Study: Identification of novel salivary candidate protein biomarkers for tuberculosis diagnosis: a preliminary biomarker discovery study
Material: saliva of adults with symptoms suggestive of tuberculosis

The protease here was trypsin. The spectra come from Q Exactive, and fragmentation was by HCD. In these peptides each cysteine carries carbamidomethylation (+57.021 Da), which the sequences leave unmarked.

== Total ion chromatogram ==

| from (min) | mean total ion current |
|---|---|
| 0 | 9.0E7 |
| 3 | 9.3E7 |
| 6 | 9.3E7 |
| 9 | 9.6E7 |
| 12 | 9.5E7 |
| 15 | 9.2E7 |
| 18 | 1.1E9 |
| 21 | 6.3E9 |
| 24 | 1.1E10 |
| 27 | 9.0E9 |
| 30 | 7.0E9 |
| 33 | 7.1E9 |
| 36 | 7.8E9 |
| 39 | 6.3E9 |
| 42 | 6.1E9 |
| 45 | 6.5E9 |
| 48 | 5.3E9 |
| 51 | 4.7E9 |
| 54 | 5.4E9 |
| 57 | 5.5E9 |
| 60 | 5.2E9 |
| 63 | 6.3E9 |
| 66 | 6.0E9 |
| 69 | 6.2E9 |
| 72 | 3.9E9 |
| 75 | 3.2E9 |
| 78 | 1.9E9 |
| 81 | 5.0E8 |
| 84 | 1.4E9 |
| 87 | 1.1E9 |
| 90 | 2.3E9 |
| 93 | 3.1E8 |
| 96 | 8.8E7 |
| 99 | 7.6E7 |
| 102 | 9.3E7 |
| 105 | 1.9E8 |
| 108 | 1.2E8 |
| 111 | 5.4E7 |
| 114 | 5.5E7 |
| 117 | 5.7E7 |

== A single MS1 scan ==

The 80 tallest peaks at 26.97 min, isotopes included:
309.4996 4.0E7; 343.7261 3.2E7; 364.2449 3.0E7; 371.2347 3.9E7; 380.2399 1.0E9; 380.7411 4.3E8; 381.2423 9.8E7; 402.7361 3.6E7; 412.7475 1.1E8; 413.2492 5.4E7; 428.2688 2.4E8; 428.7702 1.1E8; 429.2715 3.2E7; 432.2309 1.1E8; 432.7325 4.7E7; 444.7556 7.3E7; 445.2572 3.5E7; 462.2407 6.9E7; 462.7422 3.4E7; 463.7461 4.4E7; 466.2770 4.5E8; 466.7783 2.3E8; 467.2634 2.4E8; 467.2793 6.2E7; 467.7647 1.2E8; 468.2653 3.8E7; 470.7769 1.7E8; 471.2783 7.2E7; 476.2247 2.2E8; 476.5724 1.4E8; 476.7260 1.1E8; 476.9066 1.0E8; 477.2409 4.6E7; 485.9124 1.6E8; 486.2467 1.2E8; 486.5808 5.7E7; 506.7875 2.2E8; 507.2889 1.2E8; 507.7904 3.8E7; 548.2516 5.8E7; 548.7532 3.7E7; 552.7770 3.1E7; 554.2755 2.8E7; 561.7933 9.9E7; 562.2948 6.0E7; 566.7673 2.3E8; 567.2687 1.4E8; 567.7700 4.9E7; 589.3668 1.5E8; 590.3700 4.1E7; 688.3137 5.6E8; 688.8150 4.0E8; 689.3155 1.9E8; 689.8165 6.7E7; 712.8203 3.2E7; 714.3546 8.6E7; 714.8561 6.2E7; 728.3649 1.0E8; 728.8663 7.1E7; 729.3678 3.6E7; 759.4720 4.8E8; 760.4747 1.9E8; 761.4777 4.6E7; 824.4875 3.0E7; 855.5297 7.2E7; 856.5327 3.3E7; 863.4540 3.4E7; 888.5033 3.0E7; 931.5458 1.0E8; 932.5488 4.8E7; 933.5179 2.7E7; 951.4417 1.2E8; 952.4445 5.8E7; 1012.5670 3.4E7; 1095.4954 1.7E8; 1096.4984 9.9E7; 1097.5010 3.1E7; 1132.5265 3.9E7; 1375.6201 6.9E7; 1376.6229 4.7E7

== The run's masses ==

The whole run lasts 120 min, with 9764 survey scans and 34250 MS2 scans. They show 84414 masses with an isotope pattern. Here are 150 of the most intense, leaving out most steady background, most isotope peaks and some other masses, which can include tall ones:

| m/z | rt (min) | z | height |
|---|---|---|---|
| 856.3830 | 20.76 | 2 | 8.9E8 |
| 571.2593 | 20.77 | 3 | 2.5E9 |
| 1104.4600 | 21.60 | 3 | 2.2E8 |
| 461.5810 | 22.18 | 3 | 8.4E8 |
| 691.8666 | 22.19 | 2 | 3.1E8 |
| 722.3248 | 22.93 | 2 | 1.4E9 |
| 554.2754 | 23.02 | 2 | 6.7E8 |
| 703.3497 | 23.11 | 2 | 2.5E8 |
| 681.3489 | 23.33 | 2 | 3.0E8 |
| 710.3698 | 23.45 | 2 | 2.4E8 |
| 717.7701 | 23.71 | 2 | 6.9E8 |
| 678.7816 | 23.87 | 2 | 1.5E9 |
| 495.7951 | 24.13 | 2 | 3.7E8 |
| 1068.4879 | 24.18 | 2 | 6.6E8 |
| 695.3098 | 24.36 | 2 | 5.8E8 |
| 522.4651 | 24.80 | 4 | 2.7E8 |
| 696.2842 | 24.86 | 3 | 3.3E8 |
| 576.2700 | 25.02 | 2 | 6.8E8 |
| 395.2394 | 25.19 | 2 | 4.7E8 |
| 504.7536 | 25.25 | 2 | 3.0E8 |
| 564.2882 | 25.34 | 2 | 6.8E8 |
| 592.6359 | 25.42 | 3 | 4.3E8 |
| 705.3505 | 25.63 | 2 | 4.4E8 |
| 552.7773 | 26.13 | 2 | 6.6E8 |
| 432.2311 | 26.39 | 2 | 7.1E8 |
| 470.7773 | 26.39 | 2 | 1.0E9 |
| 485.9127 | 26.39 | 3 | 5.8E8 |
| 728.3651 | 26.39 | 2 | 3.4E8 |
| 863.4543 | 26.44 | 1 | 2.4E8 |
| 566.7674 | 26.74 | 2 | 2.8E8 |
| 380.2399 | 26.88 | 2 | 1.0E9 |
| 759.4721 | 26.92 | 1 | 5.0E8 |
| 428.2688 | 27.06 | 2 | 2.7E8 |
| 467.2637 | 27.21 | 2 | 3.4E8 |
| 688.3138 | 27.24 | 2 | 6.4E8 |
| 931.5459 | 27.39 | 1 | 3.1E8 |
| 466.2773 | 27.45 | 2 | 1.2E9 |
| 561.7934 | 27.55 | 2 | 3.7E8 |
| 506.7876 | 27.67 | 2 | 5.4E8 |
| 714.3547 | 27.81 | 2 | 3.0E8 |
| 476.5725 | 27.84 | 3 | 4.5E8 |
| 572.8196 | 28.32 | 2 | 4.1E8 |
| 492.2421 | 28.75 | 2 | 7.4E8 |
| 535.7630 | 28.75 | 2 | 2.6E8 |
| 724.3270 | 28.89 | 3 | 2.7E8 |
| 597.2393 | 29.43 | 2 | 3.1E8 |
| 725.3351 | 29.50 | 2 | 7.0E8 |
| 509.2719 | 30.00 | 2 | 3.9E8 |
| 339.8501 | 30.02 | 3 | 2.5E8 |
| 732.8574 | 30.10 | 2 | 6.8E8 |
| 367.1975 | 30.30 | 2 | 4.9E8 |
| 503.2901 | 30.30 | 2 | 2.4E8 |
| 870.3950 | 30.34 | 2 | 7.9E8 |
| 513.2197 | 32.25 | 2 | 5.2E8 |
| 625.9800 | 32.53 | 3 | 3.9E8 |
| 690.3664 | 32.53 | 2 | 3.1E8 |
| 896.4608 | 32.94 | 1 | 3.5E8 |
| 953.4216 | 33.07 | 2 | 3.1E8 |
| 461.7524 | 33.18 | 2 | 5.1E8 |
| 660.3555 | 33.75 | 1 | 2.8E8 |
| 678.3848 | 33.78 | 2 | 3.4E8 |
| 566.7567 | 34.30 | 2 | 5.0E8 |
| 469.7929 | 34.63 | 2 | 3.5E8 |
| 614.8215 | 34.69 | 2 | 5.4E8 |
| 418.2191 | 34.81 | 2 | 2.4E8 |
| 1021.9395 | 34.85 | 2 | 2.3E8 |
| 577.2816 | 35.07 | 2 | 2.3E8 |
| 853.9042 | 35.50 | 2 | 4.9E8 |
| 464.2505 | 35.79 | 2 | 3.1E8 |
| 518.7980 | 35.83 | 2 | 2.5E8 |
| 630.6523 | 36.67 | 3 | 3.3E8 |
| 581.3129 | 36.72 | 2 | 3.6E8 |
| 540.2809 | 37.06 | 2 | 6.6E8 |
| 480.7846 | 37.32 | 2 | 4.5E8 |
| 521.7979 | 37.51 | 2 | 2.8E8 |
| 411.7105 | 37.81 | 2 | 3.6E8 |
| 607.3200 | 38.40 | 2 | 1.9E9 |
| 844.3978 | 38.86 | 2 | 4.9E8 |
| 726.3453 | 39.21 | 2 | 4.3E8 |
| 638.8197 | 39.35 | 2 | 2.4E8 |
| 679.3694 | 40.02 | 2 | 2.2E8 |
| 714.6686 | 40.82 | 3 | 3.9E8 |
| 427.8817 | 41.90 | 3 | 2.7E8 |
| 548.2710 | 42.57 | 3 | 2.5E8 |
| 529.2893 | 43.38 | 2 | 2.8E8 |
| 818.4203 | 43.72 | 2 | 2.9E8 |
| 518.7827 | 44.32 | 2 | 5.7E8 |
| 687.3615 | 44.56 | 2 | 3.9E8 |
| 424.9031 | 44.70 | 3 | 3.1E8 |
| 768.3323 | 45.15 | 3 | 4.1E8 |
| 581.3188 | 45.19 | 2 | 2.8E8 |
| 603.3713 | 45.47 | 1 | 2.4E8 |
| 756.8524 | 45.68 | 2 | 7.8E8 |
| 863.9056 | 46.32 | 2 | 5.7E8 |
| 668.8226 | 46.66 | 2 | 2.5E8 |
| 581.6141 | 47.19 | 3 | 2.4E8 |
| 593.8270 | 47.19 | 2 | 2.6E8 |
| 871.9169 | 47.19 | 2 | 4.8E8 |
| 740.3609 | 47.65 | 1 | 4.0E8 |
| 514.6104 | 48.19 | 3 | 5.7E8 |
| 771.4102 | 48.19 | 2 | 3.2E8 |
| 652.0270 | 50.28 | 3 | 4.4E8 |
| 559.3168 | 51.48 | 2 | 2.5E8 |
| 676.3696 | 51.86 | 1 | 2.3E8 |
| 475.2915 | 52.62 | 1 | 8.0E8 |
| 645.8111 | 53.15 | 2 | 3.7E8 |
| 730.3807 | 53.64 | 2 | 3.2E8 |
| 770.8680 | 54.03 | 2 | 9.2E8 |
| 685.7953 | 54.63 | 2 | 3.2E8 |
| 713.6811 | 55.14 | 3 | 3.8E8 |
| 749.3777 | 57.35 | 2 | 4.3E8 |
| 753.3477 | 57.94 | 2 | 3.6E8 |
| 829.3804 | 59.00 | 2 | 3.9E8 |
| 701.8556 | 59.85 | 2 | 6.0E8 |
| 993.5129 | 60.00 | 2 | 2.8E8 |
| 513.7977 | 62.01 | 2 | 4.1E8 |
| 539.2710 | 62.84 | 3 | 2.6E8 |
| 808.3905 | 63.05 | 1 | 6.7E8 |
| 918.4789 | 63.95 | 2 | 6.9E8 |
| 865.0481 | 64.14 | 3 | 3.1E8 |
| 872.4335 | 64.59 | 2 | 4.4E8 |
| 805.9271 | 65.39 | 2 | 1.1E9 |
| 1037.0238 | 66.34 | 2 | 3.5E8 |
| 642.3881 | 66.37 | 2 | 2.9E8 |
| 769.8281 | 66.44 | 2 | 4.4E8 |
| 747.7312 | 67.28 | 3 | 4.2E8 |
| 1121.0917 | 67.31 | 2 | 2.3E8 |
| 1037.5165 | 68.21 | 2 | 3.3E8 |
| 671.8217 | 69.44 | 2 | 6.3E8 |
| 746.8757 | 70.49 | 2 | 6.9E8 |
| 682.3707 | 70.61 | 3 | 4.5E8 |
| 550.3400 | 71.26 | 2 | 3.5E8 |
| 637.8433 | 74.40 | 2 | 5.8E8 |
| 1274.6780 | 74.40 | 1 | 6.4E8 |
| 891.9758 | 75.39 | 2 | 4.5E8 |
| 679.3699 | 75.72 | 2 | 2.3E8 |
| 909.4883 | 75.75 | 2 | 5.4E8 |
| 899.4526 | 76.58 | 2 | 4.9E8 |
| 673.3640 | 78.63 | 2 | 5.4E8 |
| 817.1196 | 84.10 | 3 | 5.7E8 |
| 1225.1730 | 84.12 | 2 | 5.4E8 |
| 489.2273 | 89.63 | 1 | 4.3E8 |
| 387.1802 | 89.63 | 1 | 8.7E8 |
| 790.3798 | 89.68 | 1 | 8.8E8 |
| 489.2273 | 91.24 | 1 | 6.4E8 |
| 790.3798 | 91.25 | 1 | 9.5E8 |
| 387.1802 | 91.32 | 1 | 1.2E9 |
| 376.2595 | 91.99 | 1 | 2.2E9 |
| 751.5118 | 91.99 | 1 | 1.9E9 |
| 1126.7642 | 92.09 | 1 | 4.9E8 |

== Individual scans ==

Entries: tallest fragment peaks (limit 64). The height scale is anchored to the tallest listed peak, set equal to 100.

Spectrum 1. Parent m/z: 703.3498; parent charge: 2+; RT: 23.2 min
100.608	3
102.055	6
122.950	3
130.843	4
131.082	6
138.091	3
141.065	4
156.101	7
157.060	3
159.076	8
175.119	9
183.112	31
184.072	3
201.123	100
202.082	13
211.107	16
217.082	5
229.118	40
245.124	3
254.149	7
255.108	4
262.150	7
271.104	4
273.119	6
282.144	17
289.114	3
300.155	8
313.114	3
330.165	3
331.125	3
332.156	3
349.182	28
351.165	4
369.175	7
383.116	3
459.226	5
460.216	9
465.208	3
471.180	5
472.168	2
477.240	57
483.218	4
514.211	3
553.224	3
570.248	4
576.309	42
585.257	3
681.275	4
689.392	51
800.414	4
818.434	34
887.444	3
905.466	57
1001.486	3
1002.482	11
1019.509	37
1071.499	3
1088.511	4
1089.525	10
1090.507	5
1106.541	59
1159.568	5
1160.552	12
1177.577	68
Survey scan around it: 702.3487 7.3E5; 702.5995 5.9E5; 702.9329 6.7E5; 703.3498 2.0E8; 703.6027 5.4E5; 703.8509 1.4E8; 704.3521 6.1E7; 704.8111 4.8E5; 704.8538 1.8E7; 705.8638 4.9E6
Candidate: EVASNSELVQSSR - 0.99
Protein: Keratin, type I cytoskeletal 16 (KRT16, P08779) (or a close relative), a common contaminant
Assigned peaks: {"201.123": "a2", "1177.577": "y11", "1106.541": "y10", "905.466": "y8", "477.240": "y4", "689.392": "y6", "576.309": "y5", "229.118": "b2", "1019.509": "y9", "818.434": "y7", "349.182": "y3", "282.144": "b3-H2O", "211.107": "b2-H2O", "202.082": "internal SN", "1160.552": "y11-NH3", "1002.482": "y9-NH3", "175.119": "y1", "460.216": "y4-NH3", "300.155": "b3", "159.076": "internal AS", "369.175": "b4-H2O", "262.150": "y2", "102.055": "a1", "273.119": "internal ASN", "131.082": "internal AS-CO", "1159.568": "y11-H2O", "459.226": "y4-H2O", "217.082": "internal SE", "483.218": "b5-H2O", "141.065": "internal AS-H2O", "570.248": "b6-H2O", "255.108": "internal ASN-H2O", "271.104": "internal SNS-H2O", "184.072": "internal SN-H2O", "330.165": "internal SEL", "332.156": "y3-NH3", "245.124": "y2-NH3", "331.125": "internal NSE", "313.114": "internal NSE-H2O", "289.114": "internal SNS"}

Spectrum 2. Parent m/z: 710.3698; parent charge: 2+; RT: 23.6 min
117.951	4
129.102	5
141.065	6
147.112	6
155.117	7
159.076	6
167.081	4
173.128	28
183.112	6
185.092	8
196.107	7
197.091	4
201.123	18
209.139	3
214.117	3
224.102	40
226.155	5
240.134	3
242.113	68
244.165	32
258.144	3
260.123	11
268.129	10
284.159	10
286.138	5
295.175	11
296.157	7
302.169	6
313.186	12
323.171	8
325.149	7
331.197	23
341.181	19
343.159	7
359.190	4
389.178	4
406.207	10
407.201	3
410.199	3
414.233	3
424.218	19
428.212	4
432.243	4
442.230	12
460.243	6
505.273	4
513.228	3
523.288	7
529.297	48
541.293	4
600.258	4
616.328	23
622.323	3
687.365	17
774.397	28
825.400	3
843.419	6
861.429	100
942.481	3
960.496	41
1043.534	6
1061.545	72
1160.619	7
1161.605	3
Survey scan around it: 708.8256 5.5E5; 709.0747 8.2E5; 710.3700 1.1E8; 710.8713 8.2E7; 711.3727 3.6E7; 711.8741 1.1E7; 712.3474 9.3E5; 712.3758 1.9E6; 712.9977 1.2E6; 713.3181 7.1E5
Candidate: GTTVTVSSASPTSPK - 0.99
Protein: Immunoglobulin alpha-2 heavy chain (P0DOX2)
Assigned peaks: {"861.429": "y9", "1061.545": "y11", "242.113": "b3-H2O", "529.297": "y5", "960.496": "y10", "244.165": "y2", "774.397": "y8", "173.128": "internal TV-CO", "331.197": "y3", "616.328": "y6", "341.181": "b4-H2O", "201.123": "internal TV", "687.365": "y7", "313.186": "y3-H2O", "442.230": "b5-H2O", "260.123": "b3", "284.159": "internal TTV-H2O", "268.129": "internal SPT-H2O", "185.092": "internal SP", "343.159": "internal SASP", "1160.619": "y12", "159.076": "b2", "460.243": "b5", "843.419": "y9-H2O", "141.065": "b2-H2O", "183.112": "internal TV-H2O", "1043.534": "y11-H2O", "302.169": "internal TTV", "147.112": "y1", "286.138": "internal SPT", "129.102": "y1-H2O", "226.155": "y2-H2O", "432.243": "y4", "167.081": "internal SP-H2O", "541.293": "b6-H2O", "359.190": "b4", "414.233": "y4-H2O", "622.323": "y13-H2O 2+", "942.481": "y10-H2O"}

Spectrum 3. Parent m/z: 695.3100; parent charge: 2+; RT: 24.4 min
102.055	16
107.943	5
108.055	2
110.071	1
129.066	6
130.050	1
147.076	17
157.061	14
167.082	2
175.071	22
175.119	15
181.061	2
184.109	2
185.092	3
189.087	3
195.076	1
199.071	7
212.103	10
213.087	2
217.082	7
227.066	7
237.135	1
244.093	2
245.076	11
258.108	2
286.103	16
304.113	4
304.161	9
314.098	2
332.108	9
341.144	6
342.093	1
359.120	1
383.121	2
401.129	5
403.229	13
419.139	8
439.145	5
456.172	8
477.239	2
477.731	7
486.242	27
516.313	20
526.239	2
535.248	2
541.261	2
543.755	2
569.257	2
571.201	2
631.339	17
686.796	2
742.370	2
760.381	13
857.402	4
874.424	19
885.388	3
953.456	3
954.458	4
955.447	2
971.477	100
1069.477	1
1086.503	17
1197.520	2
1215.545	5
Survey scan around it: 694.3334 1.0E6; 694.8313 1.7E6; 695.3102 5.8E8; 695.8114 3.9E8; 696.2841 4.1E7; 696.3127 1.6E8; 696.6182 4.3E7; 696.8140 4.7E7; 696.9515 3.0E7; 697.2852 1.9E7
Candidate: SSEDPNEDIVER - 0.99
Protein: Immunoglobulin J chain (JCHAIN, P01591)
Assigned peaks: {"971.477": "y8", "486.242": "y8 2+", "175.071": "b2", "516.313": "y4", "874.424": "y7", "1086.503": "y9", "147.076": "a2", "631.339": "y5", "102.055": "Imm-E", "286.103": "b3-H2O", "175.119": "y1", "157.061": "b2-H2O", "403.229": "y3", "760.381": "y6", "245.076": "internal ED", "212.103": "internal PN", "332.108": "internal SED", "304.161": "y2", "456.172": "internal EDPN", "419.139": "b4", "477.731": "y8-NH3 2+", "217.082": "internal SE", "227.066": "internal ED-H2O", "199.071": "internal SE-H2O", "341.144": "internal PNE", "1215.545": "y10", "401.129": "b4-H2O", "954.458": "y8-NH3", "304.113": "b3", "857.402": "y7-NH3", "185.092": "internal DP-CO", "189.087": "internal SE-CO", "569.257": "internal PNEDI", "543.755": "y9 2+", "477.239": "y8-H2O 2+", "314.098": "internal SED-H2O", "686.796": "prec-NH3 2+", "742.370": "y6-H2O", "244.093": "internal NE", "213.087": "internal DP", "184.109": "internal PN-CO", "1069.477": "y9-NH3", "359.120": "internal NED"}

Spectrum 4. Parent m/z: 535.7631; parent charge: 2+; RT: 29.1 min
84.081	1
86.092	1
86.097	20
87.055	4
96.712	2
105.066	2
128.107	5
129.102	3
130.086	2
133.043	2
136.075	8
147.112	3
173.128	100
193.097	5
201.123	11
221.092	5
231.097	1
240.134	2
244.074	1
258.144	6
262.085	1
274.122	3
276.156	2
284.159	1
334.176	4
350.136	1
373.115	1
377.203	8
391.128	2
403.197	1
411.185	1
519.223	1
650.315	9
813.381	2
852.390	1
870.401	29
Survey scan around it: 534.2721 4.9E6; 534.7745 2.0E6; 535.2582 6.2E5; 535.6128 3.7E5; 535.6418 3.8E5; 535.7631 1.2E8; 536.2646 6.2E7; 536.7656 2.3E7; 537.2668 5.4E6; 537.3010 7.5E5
Candidate: SIGYLCTEK - 0.99
Protein: Protein LEG1 homolog (LEG1, Q6P5S2)
Assigned peaks: {"173.128": "a2", "870.401": "y7", "86.097": "Imm-L/I", "201.123": "b2", "650.315": "y5", "377.203": "y3", "136.075": "Imm-Y", "258.144": "b3", "193.097": "internal GY-CO", "221.092": "internal GY", "334.176": "internal IGY", "147.112": "y1", "129.102": "y1-H2O", "274.122": "internal LC", "813.381": "y6", "276.156": "y2", "133.043": "Imm-C(cam)", "391.128": "internal CTE", "240.134": "b3-H2O", "130.086": "y1-NH3", "262.085": "internal CT", "244.074": "internal CT-H2O", "84.081": "Imm-K-NH3", "231.097": "internal TE", "403.197": "b4-H2O", "373.115": "internal CTE-H2O", "519.223": "y4-H2O", "852.390": "y7-H2O"}

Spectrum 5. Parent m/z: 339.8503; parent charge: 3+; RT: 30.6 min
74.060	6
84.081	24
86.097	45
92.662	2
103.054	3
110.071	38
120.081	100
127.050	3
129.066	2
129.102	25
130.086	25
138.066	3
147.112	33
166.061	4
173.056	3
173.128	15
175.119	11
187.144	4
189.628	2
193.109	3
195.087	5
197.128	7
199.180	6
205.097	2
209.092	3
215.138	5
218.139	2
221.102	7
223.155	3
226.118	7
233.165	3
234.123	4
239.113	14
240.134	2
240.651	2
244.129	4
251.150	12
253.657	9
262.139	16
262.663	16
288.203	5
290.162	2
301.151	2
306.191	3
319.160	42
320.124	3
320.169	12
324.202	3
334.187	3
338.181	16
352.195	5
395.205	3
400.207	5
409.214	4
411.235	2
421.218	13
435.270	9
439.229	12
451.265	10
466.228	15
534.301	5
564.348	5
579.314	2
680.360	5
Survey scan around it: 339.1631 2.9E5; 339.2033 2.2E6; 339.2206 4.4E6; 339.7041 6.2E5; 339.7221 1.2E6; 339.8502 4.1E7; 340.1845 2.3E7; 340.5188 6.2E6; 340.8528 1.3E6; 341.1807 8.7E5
Candidate: SLHTLFGDK - 0.99
Protein: Albumin (ALB, P02768)
Assigned peaks: {"120.081": "Imm-F", "86.097": "Imm-L/I", "319.160": "y3", "110.071": "Imm-H", "147.112": "y1", "129.102": "y1-H2O", "130.086": "y1-NH3", "84.081": "Imm-K-NH3", "338.181": "b3", "262.139": "y2", "466.228": "y4", "173.128": "a2", "239.113": "internal HT", "421.218": "b4-H2O", "251.150": "internal LH", "439.229": "b4", "320.169": "b3-H2O", "221.102": "internal HT-H2O", "197.128": "internal TL-H2O", "74.060": "y1 2+", "534.301": "b5-H2O", "215.138": "internal TL", "400.207": "y7-H2O 2+", "680.360": "y6", "352.195": "internal LHT", "187.144": "internal TL-CO", "409.214": "y7 2+", "244.129": "y2-H2O", "223.155": "internal LH-CO", "320.124": "internal FGD", "173.056": "internal GD", "334.187": "internal LHT-H2O", "579.314": "y5", "301.151": "y3-H2O", "205.097": "internal FG", "411.235": "a4", "290.162": "y5 2+"}

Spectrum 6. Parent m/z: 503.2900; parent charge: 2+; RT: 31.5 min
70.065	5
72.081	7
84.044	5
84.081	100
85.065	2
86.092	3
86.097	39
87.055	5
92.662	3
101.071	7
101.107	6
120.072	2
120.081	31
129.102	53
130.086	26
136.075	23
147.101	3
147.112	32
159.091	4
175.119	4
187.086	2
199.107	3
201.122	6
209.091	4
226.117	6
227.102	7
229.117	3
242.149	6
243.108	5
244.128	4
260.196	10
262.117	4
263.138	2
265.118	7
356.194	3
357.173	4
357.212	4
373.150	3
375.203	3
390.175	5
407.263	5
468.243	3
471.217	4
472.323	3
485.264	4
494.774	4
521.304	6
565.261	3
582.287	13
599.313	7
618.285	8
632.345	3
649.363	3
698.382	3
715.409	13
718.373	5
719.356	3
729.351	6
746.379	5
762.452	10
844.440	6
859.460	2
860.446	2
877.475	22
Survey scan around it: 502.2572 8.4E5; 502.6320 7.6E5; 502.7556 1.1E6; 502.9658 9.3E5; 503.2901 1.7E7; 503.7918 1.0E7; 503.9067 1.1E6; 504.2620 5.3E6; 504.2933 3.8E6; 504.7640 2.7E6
Candidate: KDLQNFLK - 0.99
Protein: Protein S100-A9 (S100A9, P06702)
Assigned peaks: {"84.081": "Imm-K-NH3", "129.102": "y1-H2O", "86.097": "Imm-L/I", "147.112": "y1", "120.081": "Imm-F", "130.086": "y1-NH3", "877.475": "y7", "582.287": "b5-NH3", "260.196": "y2", "762.452": "y6", "599.313": "b5", "101.071": "Imm-Q", "227.102": "b2-NH3", "226.117": "b2-H2O", "101.107": "a1", "521.304": "y4", "729.351": "b6-NH3", "201.122": "internal DL-CO", "242.149": "internal LQ", "407.263": "y3", "243.108": "internal QN", "746.379": "b6", "87.055": "Imm-N", "84.044": "Imm-Q-NH3", "390.175": "internal QNF", "262.117": "internal NF", "485.264": "b4", "471.217": "internal DLQN", "244.128": "b2", "494.774": "prec-NH3 2+", "357.212": "b3", "357.173": "internal DLQ", "356.194": "internal LQN", "649.363": "y5", "468.243": "b4-NH3", "632.345": "y5-NH3", "375.203": "internal NFL", "229.117": "internal DL", "859.460": "b7", "860.446": "y7-NH3"}

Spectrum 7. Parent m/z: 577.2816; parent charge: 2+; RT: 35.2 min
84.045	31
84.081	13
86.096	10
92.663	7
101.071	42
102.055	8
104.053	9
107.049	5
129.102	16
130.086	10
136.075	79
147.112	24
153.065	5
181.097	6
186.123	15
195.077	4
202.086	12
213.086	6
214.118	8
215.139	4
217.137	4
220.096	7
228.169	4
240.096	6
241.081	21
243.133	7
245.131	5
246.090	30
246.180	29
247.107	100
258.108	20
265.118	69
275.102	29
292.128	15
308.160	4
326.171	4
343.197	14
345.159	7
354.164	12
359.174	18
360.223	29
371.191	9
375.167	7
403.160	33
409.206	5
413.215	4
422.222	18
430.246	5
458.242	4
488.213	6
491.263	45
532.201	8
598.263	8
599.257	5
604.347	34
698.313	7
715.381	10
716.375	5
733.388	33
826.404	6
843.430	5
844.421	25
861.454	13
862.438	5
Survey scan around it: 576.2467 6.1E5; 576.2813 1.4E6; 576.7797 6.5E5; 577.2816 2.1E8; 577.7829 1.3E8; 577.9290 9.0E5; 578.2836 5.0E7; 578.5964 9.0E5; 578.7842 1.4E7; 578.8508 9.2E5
Candidate: EYQELMNVK - 0.99
Protein: Keratin, type II cytoskeletal 6A (KRT6A, P02538) (or a close relative), a common contaminant
Assigned peaks: {"136.075": "Imm-Y", "265.118": "a2", "491.263": "y4", "101.071": "Imm-Q", "604.347": "y5", "403.160": "b3-H2O", "733.388": "y6", "84.045": "Imm-E-H2O", "246.090": "internal MN", "275.102": "b2-H2O", "360.223": "y3", "246.180": "y2", "844.421": "y7-NH3", "147.112": "y1", "258.108": "internal QE", "359.174": "internal LMN", "422.222": "y7-H2O 2+", "129.102": "y1-H2O", "186.123": "internal NV-CO", "292.128": "internal YQ", "343.197": "y3-NH3", "861.454": "y7", "84.081": "Imm-K-NH3", "86.096": "Imm-L/I", "715.381": "y6-H2O", "130.086": "y1-NH3", "104.053": "Imm-M", "371.191": "internal QEL", "532.201": "b4-H2O", "102.055": "a1", "214.118": "internal NV", "345.159": "internal MNV", "243.133": "internal EL", "240.096": "internal QE-H2O", "488.213": "internal ELMN", "245.131": "internal LM", "843.430": "y7-H2O", "458.242": "internal LMNV", "228.169": "y2-H2O", "215.139": "internal EL-CO", "217.137": "internal LM-CO"}

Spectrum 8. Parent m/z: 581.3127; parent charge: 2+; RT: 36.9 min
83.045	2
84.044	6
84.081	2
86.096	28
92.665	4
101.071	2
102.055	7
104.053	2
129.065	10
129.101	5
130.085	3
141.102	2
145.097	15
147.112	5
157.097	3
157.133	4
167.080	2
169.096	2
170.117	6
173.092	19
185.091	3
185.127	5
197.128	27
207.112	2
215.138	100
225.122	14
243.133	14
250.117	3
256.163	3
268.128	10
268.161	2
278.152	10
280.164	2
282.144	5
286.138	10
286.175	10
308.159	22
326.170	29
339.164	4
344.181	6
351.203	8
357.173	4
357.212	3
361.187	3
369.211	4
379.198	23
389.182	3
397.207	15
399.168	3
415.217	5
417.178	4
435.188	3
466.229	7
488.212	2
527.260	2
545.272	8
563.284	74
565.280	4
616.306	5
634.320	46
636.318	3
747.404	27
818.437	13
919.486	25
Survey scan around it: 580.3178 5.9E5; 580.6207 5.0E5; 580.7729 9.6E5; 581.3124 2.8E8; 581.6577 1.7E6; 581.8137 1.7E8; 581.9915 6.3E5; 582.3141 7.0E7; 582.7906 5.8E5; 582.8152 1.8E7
Candidate: EITALAPSTMK - 0.99
Protein: Actin, cytoplasmic 2 (ACTG1, P63261) (or a close relative)
Assigned peaks: {"215.138": "a2", "563.284": "y5", "634.320": "y6", "326.170": "b3-H2O", "86.096": "Imm-L/I", "747.404": "y7", "919.486": "y9", "379.198": "y3", "173.092": "internal TA", "145.097": "internal TA-CO", "397.207": "b4-H2O", "225.122": "b2-H2O", "243.133": "b2", "818.437": "y8", "286.138": "internal PST", "268.128": "internal PST-H2O", "278.152": "y2", "286.175": "internal ITA", "545.272": "y5-H2O", "466.229": "y4", "102.055": "a1", "84.044": "Imm-E-H2O", "344.181": "b3", "147.112": "y1", "282.144": "y5 2+", "129.101": "y1-H2O", "185.127": "internal AL", "616.306": "y6-H2O", "415.217": "b4", "417.178": "internal PSTM", "157.133": "internal AL-CO", "369.211": "internal LAPS", "357.173": "internal APST", "361.187": "y3-H2O", "185.091": "internal PS", "157.097": "internal PS-CO", "357.212": "internal TALA", "256.163": "internal ALA", "130.085": "y1-NH3", "167.080": "internal PS-H2O", "169.096": "internal AP", "104.053": "Imm-M", "84.081": "Imm-K-NH3", "141.102": "internal AP-CO"}

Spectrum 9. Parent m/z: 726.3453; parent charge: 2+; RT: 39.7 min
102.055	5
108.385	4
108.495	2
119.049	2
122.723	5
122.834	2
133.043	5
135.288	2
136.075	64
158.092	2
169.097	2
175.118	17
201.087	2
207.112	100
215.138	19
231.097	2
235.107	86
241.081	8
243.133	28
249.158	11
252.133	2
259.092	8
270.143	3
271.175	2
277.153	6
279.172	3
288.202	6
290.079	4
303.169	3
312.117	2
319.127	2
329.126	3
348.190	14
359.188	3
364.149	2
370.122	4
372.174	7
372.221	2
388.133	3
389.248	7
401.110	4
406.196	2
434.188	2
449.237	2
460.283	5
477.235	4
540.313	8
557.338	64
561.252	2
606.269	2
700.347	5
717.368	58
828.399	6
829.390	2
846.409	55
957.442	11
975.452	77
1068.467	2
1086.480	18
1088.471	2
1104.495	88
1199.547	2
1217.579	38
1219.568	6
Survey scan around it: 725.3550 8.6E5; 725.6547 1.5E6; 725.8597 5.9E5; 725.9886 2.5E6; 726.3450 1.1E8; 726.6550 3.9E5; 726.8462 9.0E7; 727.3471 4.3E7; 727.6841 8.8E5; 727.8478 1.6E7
Candidate: AYLEEECPATLR - 0.99
Protein: Zinc-alpha-2-glycoprotein (AZGP1, P25311)
Assigned peaks: {"207.112": "a2", "1104.495": "y9", "235.107": "b2", "975.452": "y8", "136.075": "Imm-Y", "557.338": "y5", "717.368": "y6", "846.409": "y7", "1217.579": "y10", "243.133": "internal LE", "215.138": "internal TL", "1086.480": "y9-H2O", "175.118": "y1", "348.190": "b3", "249.158": "internal YL-CO", "957.442": "y8-H2O", "540.313": "y5-NH3", "259.092": "internal EE", "241.081": "internal EE-H2O", "389.248": "y3", "372.174": "internal LEE", "288.202": "y2", "828.399": "y7-H2O", "277.153": "internal YL", "102.055": "Imm-E", "133.043": "Imm-C(cam)", "700.347": "y6-NH3", "460.283": "y4", "290.079": "internal EC", "477.235": "b4", "370.122": "internal EEE-H2O", "388.133": "internal EEE", "359.188": "y6 2+", "270.143": "internal PAT", "329.126": "internal CPA", "372.221": "y3-NH3", "406.196": "internal YLE", "231.097": "internal EE-CO", "169.097": "internal PA", "252.133": "internal PAT-H2O", "158.092": "y1-NH3", "829.390": "y7-NH3", "606.269": "b5", "449.237": "a4", "271.175": "y2-NH3"}

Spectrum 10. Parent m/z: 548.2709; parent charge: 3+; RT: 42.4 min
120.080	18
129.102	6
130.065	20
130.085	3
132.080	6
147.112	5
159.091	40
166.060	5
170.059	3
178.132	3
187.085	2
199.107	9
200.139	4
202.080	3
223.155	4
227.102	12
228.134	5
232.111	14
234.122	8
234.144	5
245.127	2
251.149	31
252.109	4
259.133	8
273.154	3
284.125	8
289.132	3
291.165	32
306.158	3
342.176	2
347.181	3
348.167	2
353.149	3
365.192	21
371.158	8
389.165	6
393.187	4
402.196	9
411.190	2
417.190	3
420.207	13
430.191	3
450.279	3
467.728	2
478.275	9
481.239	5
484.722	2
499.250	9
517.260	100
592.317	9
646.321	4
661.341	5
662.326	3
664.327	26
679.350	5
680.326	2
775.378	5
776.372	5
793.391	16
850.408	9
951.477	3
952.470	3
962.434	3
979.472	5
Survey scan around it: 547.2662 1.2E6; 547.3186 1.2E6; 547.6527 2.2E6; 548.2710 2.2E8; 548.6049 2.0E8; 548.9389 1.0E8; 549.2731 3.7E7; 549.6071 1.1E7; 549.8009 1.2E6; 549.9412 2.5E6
Candidate: LHNLNSNWFPEGSK - 0.99
Protein: Alpha-amylase 1A (AMY1A, P0DUB6)
Assigned peaks: {"517.260": "y5", "159.091": "Imm-W", "291.165": "y3", "251.149": "b2", "664.327": "y6", "365.192": "b3", "120.080": "Imm-F", "793.391": "b7", "420.207": "y4", "227.102": "internal PE", "199.107": "internal PE-CO", "478.275": "b4", "402.196": "y4-H2O", "850.408": "y7", "592.317": "b5", "499.250": "y5-H2O", "259.133": "y5 2+", "284.125": "internal PEG", "371.158": "internal PEGS", "129.102": "y1-H2O", "679.350": "b6", "147.112": "y1", "228.134": "internal NL", "234.144": "y2", "776.372": "b7-NH3", "661.341": "b6-H2O", "775.378": "b7-H2O", "979.472": "b8", "481.239": "b8-H2O 2+", "223.155": "a2", "252.109": "internal HN", "646.321": "y6-H2O", "200.139": "internal NL-CO", "130.085": "y1-NH3", "662.326": "b6-NH3", "347.181": "b3-H2O", "417.190": "y7-NH3 2+", "450.279": "a4", "951.477": "a8", "273.154": "y3-H2O", "202.080": "internal NS", "245.127": "internal FP", "348.167": "b3-NH3", "342.176": "internal NLN"}

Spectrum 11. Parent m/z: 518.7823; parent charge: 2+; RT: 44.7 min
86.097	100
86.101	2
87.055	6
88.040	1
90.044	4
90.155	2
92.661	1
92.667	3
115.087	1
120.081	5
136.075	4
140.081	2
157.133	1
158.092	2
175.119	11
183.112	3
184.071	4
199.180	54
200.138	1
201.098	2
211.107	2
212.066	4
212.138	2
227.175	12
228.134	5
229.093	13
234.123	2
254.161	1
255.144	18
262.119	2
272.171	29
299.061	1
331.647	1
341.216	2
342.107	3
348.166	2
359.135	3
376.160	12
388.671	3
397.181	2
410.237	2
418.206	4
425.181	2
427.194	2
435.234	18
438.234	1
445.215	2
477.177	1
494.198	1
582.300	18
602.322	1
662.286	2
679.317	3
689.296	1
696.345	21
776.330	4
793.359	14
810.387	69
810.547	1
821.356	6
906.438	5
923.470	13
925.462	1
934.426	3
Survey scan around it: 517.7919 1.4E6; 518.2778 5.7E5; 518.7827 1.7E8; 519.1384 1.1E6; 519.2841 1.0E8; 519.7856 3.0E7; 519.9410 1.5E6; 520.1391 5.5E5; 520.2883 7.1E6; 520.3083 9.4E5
Candidate: LLNNFYPR - 0.99
Protein: Immunoglobulin kappa light chain (P0DOX7) (or a close relative)
Assigned peaks: {"86.097": "Imm-L/I", "810.387": "y6", "199.180": "a2", "272.171": "y2", "696.345": "y5", "582.300": "y4", "255.144": "y2-NH3", "435.234": "y3", "793.359": "y6-NH3", "923.470": "y7", "229.093": "internal NN", "227.175": "b2", "376.160": "internal NNF", "175.119": "y1", "87.055": "Imm-N", "906.438": "y7-NH3", "120.081": "Imm-F", "228.134": "internal LN", "418.206": "y3-NH3", "136.075": "Imm-Y", "679.317": "y5-NH3", "158.092": "y1-NH3", "262.119": "internal NF", "234.123": "internal NF-CO", "425.181": "internal NFY", "341.216": "b3", "397.181": "y6-NH3 2+", "201.098": "internal NN-CO", "254.161": "y2-H2O", "438.234": "b4-NH3", "200.138": "internal LN-CO", "602.322": "b5"}

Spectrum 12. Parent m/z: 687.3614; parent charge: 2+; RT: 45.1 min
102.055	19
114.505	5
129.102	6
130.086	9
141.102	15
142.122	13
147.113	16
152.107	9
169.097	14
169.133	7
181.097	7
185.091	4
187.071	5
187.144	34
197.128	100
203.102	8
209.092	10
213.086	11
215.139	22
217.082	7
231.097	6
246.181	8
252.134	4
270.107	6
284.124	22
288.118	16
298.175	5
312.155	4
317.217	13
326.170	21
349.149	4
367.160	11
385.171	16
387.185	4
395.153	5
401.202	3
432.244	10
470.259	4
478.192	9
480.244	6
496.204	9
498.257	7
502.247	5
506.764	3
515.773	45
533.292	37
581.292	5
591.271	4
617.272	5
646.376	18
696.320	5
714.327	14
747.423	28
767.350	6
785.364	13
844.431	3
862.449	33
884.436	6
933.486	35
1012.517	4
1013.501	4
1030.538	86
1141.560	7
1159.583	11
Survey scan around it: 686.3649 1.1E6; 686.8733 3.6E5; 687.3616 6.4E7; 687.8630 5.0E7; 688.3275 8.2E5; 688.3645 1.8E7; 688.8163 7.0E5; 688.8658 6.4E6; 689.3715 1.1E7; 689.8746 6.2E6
Candidate: LTEPADTITDAVK - 0.99
Protein: Kallikrein-1 (KLK1, P06870)
Assigned peaks: {"197.128": "b2-H2O", "1030.538": "y10", "515.773": "y10 2+", "533.292": "y5", "933.486": "y9", "187.144": "a2", "862.449": "y8", "747.423": "y7", "215.139": "b2", "284.124": "internal PAD", "326.170": "b3-H2O", "102.055": "Imm-E", "646.376": "y6", "147.113": "y1", "288.118": "internal ADT", "385.171": "internal PADT", "141.102": "internal PA-CO", "169.097": "internal PA", "317.217": "y3", "1159.583": "y11", "213.086": "internal TE-H2O", "432.244": "y4", "130.086": "y1-NH3", "203.102": "internal TE-CO", "246.181": "y2", "498.257": "internal PADTI", "217.082": "internal DT", "1141.560": "y11-H2O", "231.097": "internal TE", "129.102": "y1-H2O", "270.107": "internal ADT-H2O", "187.071": "internal AD", "387.185": "internal TDAV", "401.202": "internal ADTI", "506.764": "y10-H2O 2+"}

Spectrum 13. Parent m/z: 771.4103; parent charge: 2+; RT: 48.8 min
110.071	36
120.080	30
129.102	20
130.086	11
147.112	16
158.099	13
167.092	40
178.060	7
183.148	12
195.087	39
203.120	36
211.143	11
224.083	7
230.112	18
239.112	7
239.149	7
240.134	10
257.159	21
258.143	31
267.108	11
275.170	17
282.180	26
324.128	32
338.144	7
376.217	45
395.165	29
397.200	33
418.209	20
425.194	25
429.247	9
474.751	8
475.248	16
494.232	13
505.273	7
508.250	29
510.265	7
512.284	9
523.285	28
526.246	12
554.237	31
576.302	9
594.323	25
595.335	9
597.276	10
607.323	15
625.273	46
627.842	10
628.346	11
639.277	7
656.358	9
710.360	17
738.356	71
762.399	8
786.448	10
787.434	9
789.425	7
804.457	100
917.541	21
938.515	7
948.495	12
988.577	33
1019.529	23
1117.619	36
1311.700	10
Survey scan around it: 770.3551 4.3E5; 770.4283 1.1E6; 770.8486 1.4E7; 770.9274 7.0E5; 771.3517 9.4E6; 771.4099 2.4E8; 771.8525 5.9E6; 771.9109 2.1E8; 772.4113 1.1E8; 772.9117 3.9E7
Candidate: MVGHEALPLAFTQK - 0.99
Protein: Immunoglobulin heavy constant alpha 1 (IGHA1, P01876) (or a close relative)
Assigned peaks: {"804.457": "y7", "738.356": "b7", "625.273": "b6", "376.217": "y3", "167.092": "internal GH-CO", "195.087": "internal GH", "1117.619": "y10", "110.071": "Imm-H", "203.120": "a2", "988.577": "y9", "397.200": "a4", "324.128": "internal GHE", "554.237": "b5", "258.143": "y2-NH3", "120.080": "Imm-F", "395.165": "internal GHEA", "523.285": "y4", "282.180": "internal ALP", "425.194": "b4", "594.323": "y5", "1019.529": "b10", "917.541": "y8", "257.159": "y2-H2O", "418.209": "b8 2+", "129.102": "y1-H2O", "230.112": "internal TQ", "275.170": "y2", "710.360": "a7", "147.112": "y1", "183.148": "internal LP-CO", "948.495": "b9", "211.143": "internal LP", "628.346": "y11 2+ 13C", "267.108": "internal HE", "130.086": "y1-NH3", "1311.700": "y12", "786.448": "y7-H2O", "627.842": "y11 2+", "597.276": "a6", "787.434": "y7-NH3", "429.247": "internal PLAF", "656.358": "y12 2+", "762.399": "prec-H2O 2+", "474.751": "b9 2+", "510.265": "b10 2+", "505.273": "y4-H2O", "338.144": "internal HEA", "239.112": "internal HE-CO"}

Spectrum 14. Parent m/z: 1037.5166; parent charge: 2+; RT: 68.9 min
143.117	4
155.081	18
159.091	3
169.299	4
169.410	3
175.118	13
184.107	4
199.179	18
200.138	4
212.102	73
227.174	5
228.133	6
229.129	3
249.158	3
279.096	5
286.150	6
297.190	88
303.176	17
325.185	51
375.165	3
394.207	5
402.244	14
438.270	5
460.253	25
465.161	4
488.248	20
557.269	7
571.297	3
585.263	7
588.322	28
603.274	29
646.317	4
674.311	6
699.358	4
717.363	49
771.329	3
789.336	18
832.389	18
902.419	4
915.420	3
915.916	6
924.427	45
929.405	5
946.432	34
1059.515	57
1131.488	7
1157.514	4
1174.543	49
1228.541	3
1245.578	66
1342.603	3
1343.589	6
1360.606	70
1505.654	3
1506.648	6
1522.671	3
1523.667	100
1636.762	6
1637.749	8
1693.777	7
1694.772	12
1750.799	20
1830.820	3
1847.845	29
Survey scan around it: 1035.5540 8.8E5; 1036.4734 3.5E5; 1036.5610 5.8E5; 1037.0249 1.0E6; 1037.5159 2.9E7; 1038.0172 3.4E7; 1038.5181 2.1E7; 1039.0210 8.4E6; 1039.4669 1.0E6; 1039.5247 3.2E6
Candidate: IIPGGIYDADLNDEWVQR - 0.99
Protein: Cystatin-S (CST4, P01036)
Assigned peaks: {"1523.667": "y12", "212.102": "internal PGG", "1360.606": "y11", "1245.578": "y10", "1059.515": "y8", "325.185": "internal IPGG", "1174.543": "y9", "717.363": "y5", "924.427": "y16 2+", "946.432": "y7", "603.274": "internal PGGIYD", "1847.845": "y16", "588.322": "y4", "1750.799": "y15", "488.248": "internal PGGIY", "832.389": "y6", "199.179": "a2", "155.081": "internal PG", "303.176": "y2", "402.244": "y3", "175.118": "y1", "1694.772": "y14 13C", "1693.777": "y14", "915.916": "y16-NH3 2+", "1636.762": "y13", "228.133": "internal LN", "286.150": "y2-NH3", "1506.648": "y12-NH3", "1343.589": "y11-NH3", "929.405": "y7-NH3", "438.270": "b5", "227.174": "b2", "279.096": "internal YD", "200.138": "internal LN-CO", "1157.514": "y9-NH3", "465.161": "internal YDAD", "699.358": "y5-H2O", "1228.541": "y10-NH3", "915.420": "y16-H2O 2+", "1505.654": "y12-H2O", "571.297": "y4-NH3", "1342.603": "y11-H2O", "1830.820": "y16-NH3", "159.091": "Imm-W"}

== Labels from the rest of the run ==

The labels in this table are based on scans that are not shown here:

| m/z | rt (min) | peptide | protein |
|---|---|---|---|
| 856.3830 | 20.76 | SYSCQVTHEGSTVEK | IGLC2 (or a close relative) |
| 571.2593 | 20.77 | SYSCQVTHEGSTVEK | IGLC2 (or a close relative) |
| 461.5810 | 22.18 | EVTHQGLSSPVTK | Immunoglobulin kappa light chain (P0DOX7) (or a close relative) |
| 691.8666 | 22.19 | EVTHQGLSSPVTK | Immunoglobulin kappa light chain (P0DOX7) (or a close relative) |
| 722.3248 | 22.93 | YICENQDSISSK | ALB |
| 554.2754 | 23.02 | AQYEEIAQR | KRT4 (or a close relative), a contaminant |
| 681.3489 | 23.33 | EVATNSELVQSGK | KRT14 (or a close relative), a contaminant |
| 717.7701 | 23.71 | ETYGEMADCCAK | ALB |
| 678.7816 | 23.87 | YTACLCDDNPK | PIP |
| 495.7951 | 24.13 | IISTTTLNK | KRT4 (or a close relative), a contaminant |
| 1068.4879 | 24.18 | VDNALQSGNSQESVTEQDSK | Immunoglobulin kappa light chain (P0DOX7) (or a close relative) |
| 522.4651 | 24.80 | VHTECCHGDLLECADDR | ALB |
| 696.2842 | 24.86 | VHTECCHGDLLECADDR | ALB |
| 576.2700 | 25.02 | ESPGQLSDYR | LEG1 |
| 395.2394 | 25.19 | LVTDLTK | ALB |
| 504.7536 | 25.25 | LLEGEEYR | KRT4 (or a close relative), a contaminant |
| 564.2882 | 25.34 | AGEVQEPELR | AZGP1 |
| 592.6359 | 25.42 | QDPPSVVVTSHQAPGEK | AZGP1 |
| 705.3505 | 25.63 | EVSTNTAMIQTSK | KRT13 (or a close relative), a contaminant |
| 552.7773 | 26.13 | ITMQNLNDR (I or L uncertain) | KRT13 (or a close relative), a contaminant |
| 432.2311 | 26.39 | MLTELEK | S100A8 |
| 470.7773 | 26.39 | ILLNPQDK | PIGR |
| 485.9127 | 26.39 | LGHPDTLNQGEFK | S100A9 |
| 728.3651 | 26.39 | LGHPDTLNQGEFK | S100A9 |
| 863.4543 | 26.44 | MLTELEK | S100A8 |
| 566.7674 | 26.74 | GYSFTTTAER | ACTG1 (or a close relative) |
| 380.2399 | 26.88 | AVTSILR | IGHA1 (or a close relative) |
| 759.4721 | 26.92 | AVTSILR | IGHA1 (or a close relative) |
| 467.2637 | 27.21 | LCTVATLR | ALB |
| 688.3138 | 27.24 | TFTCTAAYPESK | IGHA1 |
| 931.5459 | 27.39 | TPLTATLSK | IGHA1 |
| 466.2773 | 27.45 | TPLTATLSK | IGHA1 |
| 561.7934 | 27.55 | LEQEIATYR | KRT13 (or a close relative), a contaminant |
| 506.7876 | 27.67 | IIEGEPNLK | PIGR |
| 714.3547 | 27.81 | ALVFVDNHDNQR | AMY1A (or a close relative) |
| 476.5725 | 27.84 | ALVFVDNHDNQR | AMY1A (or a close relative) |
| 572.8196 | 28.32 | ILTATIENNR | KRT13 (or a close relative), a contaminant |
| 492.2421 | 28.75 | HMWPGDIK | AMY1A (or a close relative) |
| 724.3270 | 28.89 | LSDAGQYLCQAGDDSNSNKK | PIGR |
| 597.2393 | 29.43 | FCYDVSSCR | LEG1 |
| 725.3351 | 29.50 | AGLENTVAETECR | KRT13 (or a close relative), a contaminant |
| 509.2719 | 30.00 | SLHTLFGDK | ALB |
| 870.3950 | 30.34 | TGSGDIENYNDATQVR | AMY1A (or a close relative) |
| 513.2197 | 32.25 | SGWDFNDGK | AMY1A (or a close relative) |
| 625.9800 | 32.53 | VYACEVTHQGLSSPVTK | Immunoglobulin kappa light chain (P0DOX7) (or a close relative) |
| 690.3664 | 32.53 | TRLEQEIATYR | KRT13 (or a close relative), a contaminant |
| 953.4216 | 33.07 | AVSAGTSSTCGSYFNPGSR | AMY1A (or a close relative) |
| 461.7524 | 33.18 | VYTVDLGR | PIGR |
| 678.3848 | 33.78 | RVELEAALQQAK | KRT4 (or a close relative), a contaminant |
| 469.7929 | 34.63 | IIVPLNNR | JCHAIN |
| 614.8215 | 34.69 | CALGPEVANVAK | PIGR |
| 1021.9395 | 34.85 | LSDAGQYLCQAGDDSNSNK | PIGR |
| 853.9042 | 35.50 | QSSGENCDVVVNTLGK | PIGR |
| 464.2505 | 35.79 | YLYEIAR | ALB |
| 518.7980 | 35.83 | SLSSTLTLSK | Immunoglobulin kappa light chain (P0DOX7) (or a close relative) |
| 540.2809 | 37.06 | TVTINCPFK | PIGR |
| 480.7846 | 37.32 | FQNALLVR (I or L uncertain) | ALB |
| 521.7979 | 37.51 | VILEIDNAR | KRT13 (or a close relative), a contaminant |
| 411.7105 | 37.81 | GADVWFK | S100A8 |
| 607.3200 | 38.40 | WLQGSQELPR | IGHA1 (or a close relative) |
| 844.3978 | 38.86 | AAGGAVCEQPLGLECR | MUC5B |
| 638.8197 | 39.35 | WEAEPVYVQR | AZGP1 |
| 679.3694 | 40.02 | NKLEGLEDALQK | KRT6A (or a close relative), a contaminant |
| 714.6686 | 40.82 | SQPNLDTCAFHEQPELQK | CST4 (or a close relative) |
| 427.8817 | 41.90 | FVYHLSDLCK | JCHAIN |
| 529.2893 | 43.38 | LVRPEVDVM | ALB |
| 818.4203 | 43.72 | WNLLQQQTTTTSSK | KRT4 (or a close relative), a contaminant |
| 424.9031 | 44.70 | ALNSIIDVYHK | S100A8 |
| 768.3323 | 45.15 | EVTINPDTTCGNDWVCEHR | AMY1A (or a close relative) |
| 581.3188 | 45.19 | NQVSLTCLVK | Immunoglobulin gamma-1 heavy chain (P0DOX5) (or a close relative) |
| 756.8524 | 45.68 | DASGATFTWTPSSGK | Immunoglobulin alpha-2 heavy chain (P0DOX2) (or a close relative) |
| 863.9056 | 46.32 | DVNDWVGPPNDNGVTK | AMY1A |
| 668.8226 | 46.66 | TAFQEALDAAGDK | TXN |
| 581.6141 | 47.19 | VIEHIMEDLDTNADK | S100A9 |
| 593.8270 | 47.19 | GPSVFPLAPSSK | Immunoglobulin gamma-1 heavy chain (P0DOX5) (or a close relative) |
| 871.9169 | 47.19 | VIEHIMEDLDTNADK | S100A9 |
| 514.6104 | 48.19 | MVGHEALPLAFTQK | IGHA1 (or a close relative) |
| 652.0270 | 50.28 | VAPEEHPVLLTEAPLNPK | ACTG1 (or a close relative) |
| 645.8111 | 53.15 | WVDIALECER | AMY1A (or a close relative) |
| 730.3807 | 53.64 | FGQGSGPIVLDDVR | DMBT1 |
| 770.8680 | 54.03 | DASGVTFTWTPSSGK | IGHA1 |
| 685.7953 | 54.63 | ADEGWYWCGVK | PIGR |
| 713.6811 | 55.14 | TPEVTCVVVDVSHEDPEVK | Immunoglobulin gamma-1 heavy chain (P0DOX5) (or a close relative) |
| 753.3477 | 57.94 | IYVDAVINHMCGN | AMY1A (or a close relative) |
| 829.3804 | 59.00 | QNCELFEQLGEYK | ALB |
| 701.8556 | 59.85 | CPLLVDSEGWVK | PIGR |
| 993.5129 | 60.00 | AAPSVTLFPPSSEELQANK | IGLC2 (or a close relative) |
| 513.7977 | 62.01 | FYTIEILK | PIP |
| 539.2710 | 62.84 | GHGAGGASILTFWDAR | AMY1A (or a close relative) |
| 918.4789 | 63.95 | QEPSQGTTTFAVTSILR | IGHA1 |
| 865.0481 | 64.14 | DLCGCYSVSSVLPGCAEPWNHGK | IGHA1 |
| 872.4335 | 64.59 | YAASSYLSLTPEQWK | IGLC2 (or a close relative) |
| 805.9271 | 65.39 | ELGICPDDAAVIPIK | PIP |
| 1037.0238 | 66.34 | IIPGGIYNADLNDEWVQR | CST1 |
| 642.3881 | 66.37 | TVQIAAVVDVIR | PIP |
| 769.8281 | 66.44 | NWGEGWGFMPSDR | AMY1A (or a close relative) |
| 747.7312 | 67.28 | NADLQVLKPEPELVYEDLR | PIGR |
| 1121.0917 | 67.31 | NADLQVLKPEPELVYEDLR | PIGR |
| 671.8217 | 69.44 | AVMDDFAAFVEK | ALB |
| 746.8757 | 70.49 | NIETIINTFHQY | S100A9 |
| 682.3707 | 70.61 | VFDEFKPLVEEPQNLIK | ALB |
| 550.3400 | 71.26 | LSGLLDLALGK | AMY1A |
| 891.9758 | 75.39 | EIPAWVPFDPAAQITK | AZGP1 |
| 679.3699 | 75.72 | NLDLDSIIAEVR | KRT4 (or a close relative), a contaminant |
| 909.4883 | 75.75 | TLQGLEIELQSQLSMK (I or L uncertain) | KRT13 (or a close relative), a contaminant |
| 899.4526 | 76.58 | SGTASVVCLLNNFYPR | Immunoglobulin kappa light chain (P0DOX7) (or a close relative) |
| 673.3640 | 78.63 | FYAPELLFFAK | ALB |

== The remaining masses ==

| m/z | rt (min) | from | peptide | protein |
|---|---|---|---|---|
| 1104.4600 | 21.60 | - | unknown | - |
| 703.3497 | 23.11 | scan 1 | EVASNSELVQSSR | KRT16 (or a close relative), a contaminant |
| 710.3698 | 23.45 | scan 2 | GTTVTVSSASPTSPK | Immunoglobulin alpha-2 heavy chain (P0DOX2) |
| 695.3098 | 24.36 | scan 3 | SSEDPNEDIVER | JCHAIN |
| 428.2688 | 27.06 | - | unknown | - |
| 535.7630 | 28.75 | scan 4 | SIGYLCTEK | LEG1 |
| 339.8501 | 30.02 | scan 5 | SLHTLFGDK | ALB |
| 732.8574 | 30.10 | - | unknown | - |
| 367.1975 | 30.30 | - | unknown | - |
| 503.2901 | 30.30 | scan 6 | KDLQNFLK | S100A9 |
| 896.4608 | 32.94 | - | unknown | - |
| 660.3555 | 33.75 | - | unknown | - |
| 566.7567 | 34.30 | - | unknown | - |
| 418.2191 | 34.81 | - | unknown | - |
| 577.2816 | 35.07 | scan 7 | EYQELMNVK | KRT6A (or a close relative), a contaminant |
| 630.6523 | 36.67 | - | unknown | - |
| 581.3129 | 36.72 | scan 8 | EITALAPSTMK | ACTG1 (or a close relative) |
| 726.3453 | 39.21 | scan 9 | AYLEEECPATLR | AZGP1 |
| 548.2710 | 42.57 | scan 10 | LHNLNSNWFPEGSK | AMY1A |
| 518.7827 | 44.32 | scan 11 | LLNNFYPR | Immunoglobulin kappa light chain (P0DOX7) (or a close relative) |
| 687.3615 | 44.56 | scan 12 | LTEPADTITDAVK | KLK1 |
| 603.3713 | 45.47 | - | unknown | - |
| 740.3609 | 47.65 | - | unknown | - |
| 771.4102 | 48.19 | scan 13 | MVGHEALPLAFTQK | IGHA1 (or a close relative) |
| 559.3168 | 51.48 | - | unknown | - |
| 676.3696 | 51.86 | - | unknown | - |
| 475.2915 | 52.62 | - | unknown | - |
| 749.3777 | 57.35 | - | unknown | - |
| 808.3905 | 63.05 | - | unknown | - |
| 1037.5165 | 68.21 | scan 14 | IIPGGIYDADLNDEWVQR | CST4 |
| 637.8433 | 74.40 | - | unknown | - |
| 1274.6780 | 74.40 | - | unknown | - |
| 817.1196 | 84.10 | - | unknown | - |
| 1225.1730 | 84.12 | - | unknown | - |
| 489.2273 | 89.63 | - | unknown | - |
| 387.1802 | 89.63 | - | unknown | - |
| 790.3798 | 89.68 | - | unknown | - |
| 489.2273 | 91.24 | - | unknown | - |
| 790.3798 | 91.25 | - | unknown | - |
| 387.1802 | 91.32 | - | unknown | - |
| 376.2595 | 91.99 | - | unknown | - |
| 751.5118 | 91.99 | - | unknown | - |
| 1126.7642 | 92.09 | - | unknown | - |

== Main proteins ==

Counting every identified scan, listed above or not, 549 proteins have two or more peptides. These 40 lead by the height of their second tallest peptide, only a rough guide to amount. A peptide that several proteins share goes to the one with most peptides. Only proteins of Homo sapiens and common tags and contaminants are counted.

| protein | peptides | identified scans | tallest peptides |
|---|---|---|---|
| Immunoglobulin heavy constant alpha 1 (IGHA1, P01876) | 61 | 401 | 1.9E9 1.2E9 1.0E9 |
| Prolactin-inducible protein (PIP, P12273) | 24 | 182 | 1.5E9 1.1E9 4.8E8 |
| Alpha-amylase 1A (AMY1A, P0DUB6) | 89 | 539 | 7.9E8 7.4E8 5.7E8 |
| Protein S100-A8 (S100A8, P05109) | 8 | 65 | 8.3E8 7.1E8 3.6E8 |
| Albumin (ALB, P02768) | 94 | 519 | 1.4E9 6.9E8 6.9E8 |
| Polymeric immunoglobulin receptor (PIGR, P01833) | 80 | 435 | 1.0E9 6.6E8 6.0E8 |
| Immunoglobulin kappa light chain (P0DOX7) | 30 | 226 | 8.4E8 6.6E8 5.8E8 |
| Keratin, type I cytoskeletal 13 (KRT13, P13646), a common contaminant | 47 | 187 | 7.0E8 6.6E8 5.4E8 |
| Protein S100-A9 (S100A9, P06702) | 13 | 88 | 6.9E8 5.8E8 4.8E8 |
| Mucin-5B (MUC5B, Q9HC84) | 117 | 350 | 5.7E8 4.9E8 1.7E8 |
| Zinc-alpha-2-glycoprotein (AZGP1, P25311) | 31 | 168 | 6.8E8 4.5E8 4.3E8 |
| Immunoglobulin lambda constant 2 (IGLC2, P0DOY2) (or a close relative) | 19 | 113 | 2.5E9 4.4E8 2.8E8 |
| Keratin, type II cytoskeletal 4 (KRT4, P19013), a common contaminant | 57 | 209 | 6.7E8 4.1E8 3.7E8 |
| Actin, cytoplasmic 2 (ACTG1, P63261) | 39 | 193 | 4.4E8 3.6E8 3.1E8 |
| Immunoglobulin J chain (JCHAIN, P01591) | 13 | 48 | 5.8E8 3.5E8 2.7E8 |
| Cystatin-S (CST4, P01036) | 19 | 123 | 3.9E8 3.3E8 1.7E8 |
| Protein LEG1 homolog (LEG1, Q6P5S2) | 38 | 94 | 6.8E8 3.1E8 2.6E8 |
| Immunoglobulin gamma-1 heavy chain (P0DOX5) | 36 | 154 | 3.8E8 2.9E8 2.8E8 |
| Immunoglobulin alpha-2 heavy chain (P0DOX2) | 38 | 192 | 7.8E8 2.4E8 1.4E8 |
| Keratin, type II cytoskeletal 6A (KRT6A, P02538), a common contaminant | 39 | 142 | 2.8E8 2.3E8 2.2E8 |
| Keratin, type I cytoskeletal 16 (KRT16, P08779), a common contaminant | 29 | 86 | 2.5E8 2.3E8 1.8E8 |
| Haptoglobin (HP, P00738) | 30 | 98 | 2.1E8 1.7E8 1.6E8 |
| Alpha-enolase (ENO1, P06733) | 29 | 92 | 1.7E8 1.6E8 1.2E8 |
| Immunoglobulin heavy constant gamma 2 (IGHG2, P01859) | 17 | 60 | 1.7E8 1.5E8 4.5E7 |
| Kallikrein-1 (KLK1, P06870) | 19 | 57 | 3.9E8 1.4E8 1.0E8 |
| 14-3-3 protein sigma (SFN, P31947) | 19 | 62 | 1.3E8 1.3E8 1.2E8 |
| Pancreatic adenocarcinoma up-regulated factor (ZG16B, Q96DA0) | 10 | 34 | 1.3E8 1.3E8 9.9E7 |
| Small proline-rich protein 3 (SPRR3, Q9UBC9) | 9 | 29 | 1.3E8 1.3E8 1.2E8 |
| Lactotransferrin (LTF, P02788) | 59 | 139 | 1.4E8 1.2E8 1.1E8 |
| Alpha-1-antitrypsin (SERPINA1, P01009) | 36 | 115 | 1.4E8 1.1E8 1.0E8 |
| Glutathione S-transferase P (GSTP1, P09211) | 20 | 66 | 1.4E8 1.1E8 9.3E7 |
| Cystatin-SA (CST2, P09228) | 7 | 24 | 1.5E8 1.0E8 4.0E7 |
| Triosephosphate isomerase (TPI1, P60174) | 16 | 46 | 1.1E8 9.3E7 5.0E7 |
| Thioredoxin (TXN, P10599) | 8 | 17 | 2.5E8 9.3E7 4.6E7 |
| BPI fold-containing family B member 2 (BPIFB2, Q8N4F0) | 17 | 47 | 1.1E8 9.1E7 5.1E7 |
| Scavenger receptor cysteine-rich domain-containing protein DMBT1 (DMBT1, Q9UGM3) | 24 | 52 | 3.2E8 8.8E7 5.4E7 |
| Immunoglobulin heavy constant mu (IGHM, P01871) | 28 | 75 | 1.2E8 8.1E7 7.4E7 |
| Cystatin-B (CSTB, P04080) | 18 | 66 | 9.8E7 8.0E7 7.4E7 |
| Glyceraldehyde-3-phosphate dehydrogenase (GAPDH, P04406) | 27 | 77 | 9.5E7 7.8E7 7.5E7 |
| Neutrophil defensin 3 (DEFA3, P59666) (or a close relative) | 2 | 6 | 2.0E8 7.8E7 |